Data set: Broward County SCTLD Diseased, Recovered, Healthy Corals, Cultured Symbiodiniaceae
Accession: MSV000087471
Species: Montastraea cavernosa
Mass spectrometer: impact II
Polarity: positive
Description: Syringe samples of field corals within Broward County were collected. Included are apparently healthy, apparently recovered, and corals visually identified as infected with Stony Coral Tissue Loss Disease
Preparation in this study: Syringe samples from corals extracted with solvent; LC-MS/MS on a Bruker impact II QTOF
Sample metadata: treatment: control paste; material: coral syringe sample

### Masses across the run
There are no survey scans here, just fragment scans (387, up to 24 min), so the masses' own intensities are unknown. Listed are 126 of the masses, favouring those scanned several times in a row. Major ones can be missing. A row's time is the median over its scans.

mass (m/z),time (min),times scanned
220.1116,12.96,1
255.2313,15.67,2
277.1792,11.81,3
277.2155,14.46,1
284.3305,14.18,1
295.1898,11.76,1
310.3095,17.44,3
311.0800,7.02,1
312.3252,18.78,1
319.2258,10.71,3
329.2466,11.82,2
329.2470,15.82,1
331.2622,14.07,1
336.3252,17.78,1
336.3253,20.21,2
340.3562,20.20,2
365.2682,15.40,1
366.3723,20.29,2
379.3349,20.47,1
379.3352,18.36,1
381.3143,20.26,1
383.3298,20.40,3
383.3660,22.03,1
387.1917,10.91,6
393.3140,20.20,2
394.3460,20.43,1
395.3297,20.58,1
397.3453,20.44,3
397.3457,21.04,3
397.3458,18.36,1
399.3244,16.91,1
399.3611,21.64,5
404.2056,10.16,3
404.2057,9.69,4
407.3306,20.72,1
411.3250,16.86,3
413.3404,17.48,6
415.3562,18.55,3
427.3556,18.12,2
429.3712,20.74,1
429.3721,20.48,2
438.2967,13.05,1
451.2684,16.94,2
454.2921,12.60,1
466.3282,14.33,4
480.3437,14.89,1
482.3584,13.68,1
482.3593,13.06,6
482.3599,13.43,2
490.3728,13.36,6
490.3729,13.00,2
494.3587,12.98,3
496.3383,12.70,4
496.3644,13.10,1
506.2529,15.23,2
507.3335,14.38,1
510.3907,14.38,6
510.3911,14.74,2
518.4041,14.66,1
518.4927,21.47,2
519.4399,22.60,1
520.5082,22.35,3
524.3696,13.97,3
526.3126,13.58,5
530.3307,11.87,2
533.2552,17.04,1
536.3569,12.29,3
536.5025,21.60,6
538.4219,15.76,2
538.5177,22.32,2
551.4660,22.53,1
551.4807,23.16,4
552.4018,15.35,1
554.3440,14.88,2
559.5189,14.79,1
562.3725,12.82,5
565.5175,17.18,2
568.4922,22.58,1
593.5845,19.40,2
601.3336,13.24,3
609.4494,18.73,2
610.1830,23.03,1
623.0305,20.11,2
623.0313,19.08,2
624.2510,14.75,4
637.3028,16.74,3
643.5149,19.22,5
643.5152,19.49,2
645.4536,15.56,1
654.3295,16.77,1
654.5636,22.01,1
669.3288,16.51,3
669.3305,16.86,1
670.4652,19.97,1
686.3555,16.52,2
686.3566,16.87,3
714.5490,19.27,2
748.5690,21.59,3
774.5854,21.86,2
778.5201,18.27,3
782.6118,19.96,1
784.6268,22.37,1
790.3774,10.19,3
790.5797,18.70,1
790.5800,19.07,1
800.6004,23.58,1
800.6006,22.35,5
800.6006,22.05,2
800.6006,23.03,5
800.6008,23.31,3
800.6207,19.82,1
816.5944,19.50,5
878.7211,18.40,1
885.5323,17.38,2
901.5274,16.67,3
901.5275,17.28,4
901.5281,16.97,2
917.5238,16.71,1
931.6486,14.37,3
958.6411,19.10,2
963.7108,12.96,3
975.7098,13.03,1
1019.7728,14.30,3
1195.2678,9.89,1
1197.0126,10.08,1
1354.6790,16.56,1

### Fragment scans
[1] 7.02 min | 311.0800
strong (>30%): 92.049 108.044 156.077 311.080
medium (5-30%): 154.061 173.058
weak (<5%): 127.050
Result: Sulfadimethoxine, C12H14N4O4S, [M+H]+, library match (level 2). SMILES COc1cc(NS(=O)(=O)c2ccc(N)cc2)nc(OC)n1.
Fragment ions:
- 92.049 C6H6N+
- 108.044 C6H6NO+
- 127.050 C5H7N2O2+
- 156.077 C6H10N3O2+
- 311.080 C12H15N4O4S+ (precursor)

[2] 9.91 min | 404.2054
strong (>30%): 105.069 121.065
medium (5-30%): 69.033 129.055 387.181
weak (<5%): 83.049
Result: Ion C22H30NO6+, likely [M+NH4]+ of C22H26O6; structure open.
Fragment ions:
- 69.033 C4H5O+
- 83.049 C5H7O+
- 105.069 C8H9+
- 121.065 C8H9O+
- 129.055 C6H9O3+
Possible structures for C22H26O6 [M+NH4]+ (probability):
- 0.47 Cc1ccc(C2OC3COC(c4ccc(C)cc4)OC3C(C(O)CO)O2)cc1
- 0.09 Cc1ccc(C2OCC(C(O)C(O)C3COC(c4ccc(C)cc4)O3)O2)cc1
- 0.04 Cc1ccccc1C1OC2COC(c3ccccc3C)OC2C(C(O)CO)O1
- 0.03 Cc1ccc(C2OCC(C3OC(c4ccc(C)cc4)OC3C(O)CO)O2)cc1
- 0.37 other

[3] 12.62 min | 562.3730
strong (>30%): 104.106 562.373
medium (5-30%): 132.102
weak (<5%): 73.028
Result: Tentatively LDGCC 22:6, CCC=CCC=CCC=CCC=CCC=CCC=CCCC(=O)OCC(O)COC(OCC[N+](C)(C)C)C(=O)[O-] or a related isomer (C32H51NO7, [M+H]+). Likely class: Glycerolipids.
Fragment ions:
- 104.106 C5H14NO+
- 132.102 C6H14NO2+
- 562.373 C32H52NO7+ (precursor)

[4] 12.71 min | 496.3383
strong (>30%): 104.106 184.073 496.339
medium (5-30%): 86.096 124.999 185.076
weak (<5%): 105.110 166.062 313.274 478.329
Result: Fragments are those of a lysophosphatidylcholine. Mass fits LPC 16:0, C24H50NO7P, as [M+H]+.
Fragment ions:
- 86.096 C5H12N+
- 104.106 C5H14NO+
- 124.999 C2H6O4P+
- 166.062 C5H13NO3P+
- 184.073 C5H15NO4P+
- 496.339 C24H51NO7P+ (precursor)

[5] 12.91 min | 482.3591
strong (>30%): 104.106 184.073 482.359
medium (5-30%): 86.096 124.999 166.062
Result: LPC O-16:0, C24H52NO6P, [M+H]+ (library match).
Fragment ions:
- 86.096 C5H12N+
- 104.106 C5H14NO+
- 124.999 C2H6O4P+
- 166.062 C5H13NO3P+
- 184.073 C5H15NO4P+
- 482.359 C24H53NO6P+ (precursor)

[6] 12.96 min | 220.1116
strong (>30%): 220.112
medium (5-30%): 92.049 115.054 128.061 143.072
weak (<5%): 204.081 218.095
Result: [M+H]+ of C16H13N, probably N-phenyl-2H-naphthalen-1-imine, C1=Cc2ccccc2C(=Nc2ccccc2)C1.
Fragment ions:
- 92.049 C6H6N+
- 115.054 C9H7+
- 128.061 C10H8+•
- 143.072 C10H9N+•
- 204.081 C15H10N+
- 220.112 C16H14N+ (precursor)
Possible structures for C16H13N [M+H]+ (probability):
- 0.72 N-phenyl-2H-naphthalen-1-imine, C1=Cc2ccccc2C(=Nc2ccccc2)C1
- 0.06 N-phenyl-1H-naphthalen-2-imine, C1=Cc2ccccc2CC1=Nc1ccccc1
- 0.22 other

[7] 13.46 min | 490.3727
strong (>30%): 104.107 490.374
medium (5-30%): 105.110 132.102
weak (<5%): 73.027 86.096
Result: [M+H]+ of C26H51NO7; probably LDGCC 16:0, CCCCCCCCCCCCCCCC(=O)OCC(O)COC(OCC[N+](C)(C)C)C(=O)[O-] or a near isomer.
Fragment ions:
- 86.096 C5H12N+
- 104.107 C5H14NO+
- 132.102 C6H14NO2+
- 490.374 C26H52NO7+ (precursor)

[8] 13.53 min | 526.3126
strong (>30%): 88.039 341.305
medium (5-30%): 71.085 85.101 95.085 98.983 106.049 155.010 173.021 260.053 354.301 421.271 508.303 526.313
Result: [M+H]+ of C24H48NO9P. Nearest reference: LPS 18:0; the fit is partial.
Fragment ions:
- 95.085 C7H11+
- 98.983 H4O4P+
- 106.049 C3H8NO3+
- 155.010 C3H8O5P+
- 173.021 C3H10O6P+
- 341.305 C21H41O3+
- 421.271 C21H42O6P+
- 526.313 C24H49NO9P+ (precursor)

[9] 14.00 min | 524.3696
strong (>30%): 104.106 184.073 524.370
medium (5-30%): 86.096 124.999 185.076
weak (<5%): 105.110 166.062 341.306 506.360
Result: Lipid: LPC 18:0 (C26H54NO7P, [M+H]+).
Fragment ions:
- 86.096 C5H12N+
- 104.106 C5H14NO+
- 124.999 C2H6O4P+
- 166.062 C5H13NO3P+
- 184.073 C5H15NO4P+
- 524.370 C26H55NO7P+ (precursor)

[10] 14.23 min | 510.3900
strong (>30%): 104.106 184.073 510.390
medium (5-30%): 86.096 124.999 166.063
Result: Lipid LPC O-18:0 (C26H56NO6P, [M+H]+), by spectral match.
Fragment ions:
- 86.096 C5H12N+
- 104.106 C5H14NO+
- 124.999 C2H6O4P+
- 166.063 C5H13NO3P+
- 184.073 C5H15NO4P+
- 510.390 C26H57NO6P+ (precursor)

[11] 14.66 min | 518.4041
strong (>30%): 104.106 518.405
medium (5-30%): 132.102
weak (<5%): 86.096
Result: Tentatively LDGCC 18:0, CCCCCCCCCCCCCCCCCC(=O)OCC(O)COC(OCC[N+](C)(C)C)C(=O)[O-] or a related isomer (C28H55NO7, [M+H]+).
Fragment ions:
- 104.106 C5H14NO+
- 132.102 C6H14NO2+
- 518.405 C28H56NO7+ (precursor)

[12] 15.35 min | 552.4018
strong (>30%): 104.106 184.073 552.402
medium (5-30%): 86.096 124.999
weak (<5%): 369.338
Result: Fragments are those of a lysophosphatidylcholine. Mass fits LPC 20:0, C28H58NO7P, as [M+H]+.
Fragment ions:
- 86.096 C5H12N+
- 104.106 C5H14NO+
- 124.999 C2H6O4P+
- 184.073 C5H15NO4P+
- 552.402 C28H59NO7P+ (precursor)

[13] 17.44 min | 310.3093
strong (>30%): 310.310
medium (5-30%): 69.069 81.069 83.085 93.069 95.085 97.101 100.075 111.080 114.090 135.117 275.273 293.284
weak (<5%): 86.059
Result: Likely the lipid FA 20:1 amide (C20H39NO, [M+H]+).
Fragment ions:
- 69.069 C5H9+
- 81.069 C6H9+
- 83.085 C6H11+
- 86.059 C4H8NO+
- 93.069 C7H9+
- 95.085 C7H11+
- 97.101 C7H13+
- 100.075 C5H10NO+
- 111.080 C7H11O+
- 114.090 C6H12NO+
- 135.117 C10H15+
- 275.273 C20H35+
- 310.310 C20H40NO+ (precursor)

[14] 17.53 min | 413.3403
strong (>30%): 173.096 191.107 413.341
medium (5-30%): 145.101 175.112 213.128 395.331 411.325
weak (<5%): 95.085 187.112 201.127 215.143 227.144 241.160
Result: Ion C28H45O2+, likely [M+H]+ of C28H44O2; structure open. Likely class: Steroids and steroid derivatives.
Fragment ions:
- 95.085 C7H11+
- 145.101 C11H13+
- 173.096 C12H13O+
- 175.112 C12H15O+
- 187.112 C13H15O+
- 191.107 C12H15O2+
- 213.128 C15H17O+
- 215.143 C15H19O+
- 413.341 C28H45O2+ (precursor)
Possible structures for C28H44O2 [M+H]+ (probability):
- 0.20 CC(C)C(C)CCC(C)C1CCC2C3=C(CCC21C)C1(C)CCC(O)CC1=CC3=O (in silico)
- 0.80 other

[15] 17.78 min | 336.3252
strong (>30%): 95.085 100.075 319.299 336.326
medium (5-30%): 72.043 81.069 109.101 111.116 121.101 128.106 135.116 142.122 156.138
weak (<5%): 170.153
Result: Tentatively the lipid FA 22:2 amide (C22H41NO, [M+H]+).
Fragment ions:
- 72.043 C3H6NO+
- 81.069 C6H9+
- 95.085 C7H11+
- 100.075 C5H10NO+
- 109.101 C8H13+
- 111.116 C8H15+
- 121.101 C9H13+
- 128.106 C7H14NO+
- 135.116 C10H15+
- 142.122 C8H16NO+
- 156.138 C9H18NO+
- 170.153 C10H20NO+
- 319.299 C22H39O+
- 336.326 C22H42NO+ (precursor)

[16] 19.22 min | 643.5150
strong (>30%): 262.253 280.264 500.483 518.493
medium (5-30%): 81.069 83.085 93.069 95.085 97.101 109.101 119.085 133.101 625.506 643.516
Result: Tentatively CCCCCCCCCC=CCCC=CC(O)C(COP(=O)(O)CCN)NC(=O)CCCCCCCCCCCCCCC or a related isomer (C36H71N2O5P, [M+H]+).
Fragment ions:
- 81.069 C6H9+
- 83.085 C6H11+
- 93.069 C7H9+
- 95.085 C7H11+
- 97.101 C7H13+
- 109.101 C8H13+
- 119.085 C9H11+
- 133.101 C10H13+
- 262.253 C18H32N+
- 643.516 C36H72N2O5P+ (precursor)

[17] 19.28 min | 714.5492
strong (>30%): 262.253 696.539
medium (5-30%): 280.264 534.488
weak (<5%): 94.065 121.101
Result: Likely the lipid HexCer 34:2;O3 (C40H75NO9, [M+H]+).
Fragment ions:
- 94.065 C6H8N+
- 262.253 C18H32N+
- 696.539 C40H74NO8+

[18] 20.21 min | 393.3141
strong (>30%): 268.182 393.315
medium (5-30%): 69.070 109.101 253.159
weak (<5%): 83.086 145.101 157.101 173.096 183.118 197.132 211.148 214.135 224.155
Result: Tentatively Ergosta-4,6,8(14),22-tetraen-3-one, CC(C)C(C)C=CC(C)C1CCC2=C3C=CC4=CC(=O)CCC4(C)C3CCC21C (C28H40O, [M+H]+).
Fragment ions:
- 69.070 C5H9+
- 83.086 C6H11+
- 109.101 C8H13+
- 145.101 C11H13+
- 157.101 C12H13+
- 173.096 C12H13O+
- 197.132 C15H17+
- 211.148 C16H19+
- 224.155 C17H20+•
- 253.159 C18H21O+
- 268.182 C19H24O+•
- 393.315 C28H41O+ (precursor)
Possible structures for C28H40O [M+H]+ (probability):
- 0.63 Ergosta-4,6,8(14),22-tetraen-3-one, CC(C)C(C)C=CC(C)C1CCC2=C3C=CC4=CC(=O)CCC4(C)C3CCC21C
- 0.37 other

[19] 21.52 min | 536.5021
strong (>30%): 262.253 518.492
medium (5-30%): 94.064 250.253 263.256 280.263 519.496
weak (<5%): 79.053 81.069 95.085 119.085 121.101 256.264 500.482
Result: Ion C34H66NO3+, likely [M+H]+ of C34H65NO3; structure open. Likely class: Sphingolipids.
Fragment ions:
- 94.064 C6H8N+
- 250.253 C17H32N+
- 262.253 C18H32N+
- 280.263 C18H34NO+
- 518.492 C34H64NO2+

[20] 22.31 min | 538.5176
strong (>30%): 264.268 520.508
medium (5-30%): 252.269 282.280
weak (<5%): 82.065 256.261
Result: The fragments point to ceramide: Cer 18:1;O2/16:0, C34H67NO3, [M+H]+.
Fragment ions:
- 252.269 C17H34N+
- 264.268 C18H34N+
- 520.508 C34H66NO2+

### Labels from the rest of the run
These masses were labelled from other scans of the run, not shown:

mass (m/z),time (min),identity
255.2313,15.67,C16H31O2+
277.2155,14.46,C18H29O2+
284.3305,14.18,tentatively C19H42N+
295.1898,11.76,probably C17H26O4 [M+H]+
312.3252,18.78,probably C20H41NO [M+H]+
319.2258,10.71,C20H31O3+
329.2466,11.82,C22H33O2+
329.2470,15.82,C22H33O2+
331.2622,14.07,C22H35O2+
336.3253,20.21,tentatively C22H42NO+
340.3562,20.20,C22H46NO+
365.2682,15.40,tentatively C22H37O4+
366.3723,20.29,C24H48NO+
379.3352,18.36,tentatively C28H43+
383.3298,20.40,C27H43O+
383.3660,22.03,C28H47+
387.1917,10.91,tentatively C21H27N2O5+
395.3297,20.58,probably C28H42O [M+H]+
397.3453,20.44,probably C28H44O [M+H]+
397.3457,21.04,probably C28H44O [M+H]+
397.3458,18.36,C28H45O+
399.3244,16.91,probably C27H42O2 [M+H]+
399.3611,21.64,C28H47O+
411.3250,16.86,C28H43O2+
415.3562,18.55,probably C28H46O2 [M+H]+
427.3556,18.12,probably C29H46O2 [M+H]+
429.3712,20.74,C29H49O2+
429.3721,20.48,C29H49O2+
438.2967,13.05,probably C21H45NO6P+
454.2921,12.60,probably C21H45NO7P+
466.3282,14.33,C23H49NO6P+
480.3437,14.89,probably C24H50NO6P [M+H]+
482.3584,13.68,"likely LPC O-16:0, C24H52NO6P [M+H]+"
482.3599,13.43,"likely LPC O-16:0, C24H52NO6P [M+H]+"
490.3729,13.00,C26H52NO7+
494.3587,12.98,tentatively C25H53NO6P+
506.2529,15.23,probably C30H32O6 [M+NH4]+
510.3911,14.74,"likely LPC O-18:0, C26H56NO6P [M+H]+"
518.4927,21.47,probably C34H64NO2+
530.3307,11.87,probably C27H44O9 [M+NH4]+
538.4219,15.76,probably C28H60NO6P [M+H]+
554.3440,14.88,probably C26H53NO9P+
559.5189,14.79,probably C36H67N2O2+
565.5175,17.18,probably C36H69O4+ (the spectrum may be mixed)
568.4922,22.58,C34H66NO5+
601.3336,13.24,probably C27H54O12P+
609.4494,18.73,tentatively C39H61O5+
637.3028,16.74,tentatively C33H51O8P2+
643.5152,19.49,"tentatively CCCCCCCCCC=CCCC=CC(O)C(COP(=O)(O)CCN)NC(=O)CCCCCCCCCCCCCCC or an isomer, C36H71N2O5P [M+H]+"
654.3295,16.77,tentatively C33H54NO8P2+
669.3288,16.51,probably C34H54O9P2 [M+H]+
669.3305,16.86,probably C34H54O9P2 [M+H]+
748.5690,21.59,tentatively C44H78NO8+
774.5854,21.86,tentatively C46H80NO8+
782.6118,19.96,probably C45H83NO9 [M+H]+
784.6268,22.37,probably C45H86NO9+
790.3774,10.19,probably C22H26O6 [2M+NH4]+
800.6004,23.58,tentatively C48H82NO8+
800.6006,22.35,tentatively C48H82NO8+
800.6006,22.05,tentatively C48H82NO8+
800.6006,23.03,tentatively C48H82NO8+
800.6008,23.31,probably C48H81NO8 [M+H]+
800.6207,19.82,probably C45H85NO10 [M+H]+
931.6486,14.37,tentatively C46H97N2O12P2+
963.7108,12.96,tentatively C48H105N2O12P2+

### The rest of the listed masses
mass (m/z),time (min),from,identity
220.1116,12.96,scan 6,"likely N-phenyl-2H-naphthalen-1-imine, C16H13N [M+H]+"
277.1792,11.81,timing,probably [M+H-H2O]+ of the molecule that gives 295.1898 (C17H26O4)
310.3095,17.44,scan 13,"likely FA 20:1 amide, C20H39NO [M+H]+, usually a lab contaminant"
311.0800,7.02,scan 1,"putatively Sulfadimethoxine, C12H14N4O4S [M+H]+, often an added standard"
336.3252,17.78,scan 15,"tentatively FA 22:2 amide, C22H41NO [M+H]+, usually a lab contaminant"
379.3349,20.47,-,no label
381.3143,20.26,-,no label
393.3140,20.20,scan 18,"tentatively Ergosta-4,6,8(14),22-tetraen-3-one, C28H40O [M+H]+"
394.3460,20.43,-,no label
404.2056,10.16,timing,probably [M+NH4]+ of the molecule that gives 790.3774 (C22H26O6)
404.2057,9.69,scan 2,probably C22H26O6 [M+NH4]+
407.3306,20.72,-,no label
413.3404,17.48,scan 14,probably C28H44O2 [M+H]+
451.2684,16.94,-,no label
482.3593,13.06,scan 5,"putatively LPC O-16:0, C24H52NO6P [M+H]+"
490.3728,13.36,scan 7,"likely LDGCC 16:0 or an isomer, C26H51NO7 [M+H]+"
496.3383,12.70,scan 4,"LPC 16:0, C24H50NO7P [M+H]+"
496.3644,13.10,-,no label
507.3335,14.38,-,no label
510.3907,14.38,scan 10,"putatively LPC O-18:0, C26H56NO6P [M+H]+"
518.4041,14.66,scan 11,"tentatively LDGCC 18:0 or an isomer, C28H55NO7 [M+H]+"
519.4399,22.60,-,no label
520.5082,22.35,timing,probably [M+H-H2O]+ of the molecule that gives 538.5177 (Cer 18:1;O2/16:0)
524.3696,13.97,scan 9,"LPC 18:0, C26H54NO7P [M+H]+"
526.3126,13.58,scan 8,"tentatively LPS 18:0 or an isomer, C24H48NO9P [M+H]+"
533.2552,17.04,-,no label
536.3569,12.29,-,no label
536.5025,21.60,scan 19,probably C34H65NO3 [M+H]+
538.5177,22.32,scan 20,"Cer 18:1;O2/16:0, C34H67NO3 [M+H]+"
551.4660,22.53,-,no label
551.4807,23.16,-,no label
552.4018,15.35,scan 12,"LPC 20:0, C28H58NO7P [M+H]+"
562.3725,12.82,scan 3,"tentatively LDGCC 22:6 or an isomer, C32H51NO7 [M+H]+"
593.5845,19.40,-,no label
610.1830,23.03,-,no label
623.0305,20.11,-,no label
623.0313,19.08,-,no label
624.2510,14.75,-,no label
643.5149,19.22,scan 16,"tentatively CCCCCCCCCC=CCCC=CC(O)C(COP(=O)(O)CCN)NC(=O)CCCCCCCCCCCCCCC or an isomer, C36H71N2O5P [M+H]+"
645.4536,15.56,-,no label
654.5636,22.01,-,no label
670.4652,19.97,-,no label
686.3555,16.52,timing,probably [M+NH4]+ of the molecule that gives 669.3288 (C34H54O9P2)
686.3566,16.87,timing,probably [M+NH4]+ of the molecule that gives 669.3305 (C34H54O9P2)
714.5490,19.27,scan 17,"likely HexCer 34:2;O3, C40H75NO9 [M+H]+"
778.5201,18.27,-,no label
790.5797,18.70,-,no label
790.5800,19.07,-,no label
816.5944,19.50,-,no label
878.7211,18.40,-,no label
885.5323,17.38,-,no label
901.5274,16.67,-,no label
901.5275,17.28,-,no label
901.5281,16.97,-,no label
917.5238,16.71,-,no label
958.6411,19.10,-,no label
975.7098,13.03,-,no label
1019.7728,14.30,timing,probably [2M+H]+ of the molecule that gives 510.3907 (putatively LPC O-18:0)
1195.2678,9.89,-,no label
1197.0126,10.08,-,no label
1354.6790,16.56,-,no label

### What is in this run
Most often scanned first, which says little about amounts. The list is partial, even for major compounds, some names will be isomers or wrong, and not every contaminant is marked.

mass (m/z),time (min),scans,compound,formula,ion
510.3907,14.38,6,putatively LPC O-18:0,C26H56NO6P,[M+H]+
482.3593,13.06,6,putatively LPC O-16:0,C24H52NO6P,[M+H]+
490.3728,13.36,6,likely LDGCC 16:0 or an isomer,C26H51NO7,[M+H]+
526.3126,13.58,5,tentatively LPS 18:0 or an isomer,C24H48NO9P,[M+H]+
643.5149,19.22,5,tentatively CCCCCCCCCC=CCCC=CC(O)C(COP(=O)(O)CCN)NC(=O)CCCCCCCCCCCCCCC or an isomer,C36H71N2O5P,[M+H]+
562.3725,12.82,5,tentatively LDGCC 22:6 or an isomer,C32H51NO7,[M+H]+
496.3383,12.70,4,LPC 16:0,C24H50NO7P,[M+H]+
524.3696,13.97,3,LPC 18:0,C26H54NO7P,[M+H]+
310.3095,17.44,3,"likely FA 20:1 amide, usually a lab contaminant",C20H39NO,[M+H]+
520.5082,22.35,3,Cer 18:1;O2/16:0,C34H67NO3,probably [M+H-H2O]+
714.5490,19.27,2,likely HexCer 34:2;O3,C40H75NO9,[M+H]+
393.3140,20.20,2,"tentatively Ergosta-4,6,8(14),22-tetraen-3-one",C28H40O,[M+H]+
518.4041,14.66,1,tentatively LDGCC 18:0 or an isomer,C28H55NO7,[M+H]+
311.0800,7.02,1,"putatively Sulfadimethoxine, often an added standard",C12H14N4O4S,[M+H]+
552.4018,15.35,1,LPC 20:0,C28H58NO7P,[M+H]+
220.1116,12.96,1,likely N-phenyl-2H-naphthalen-1-imine,C16H13N,[M+H]+
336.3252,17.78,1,"tentatively FA 22:2 amide, usually a lab contaminant",C22H41NO,[M+H]+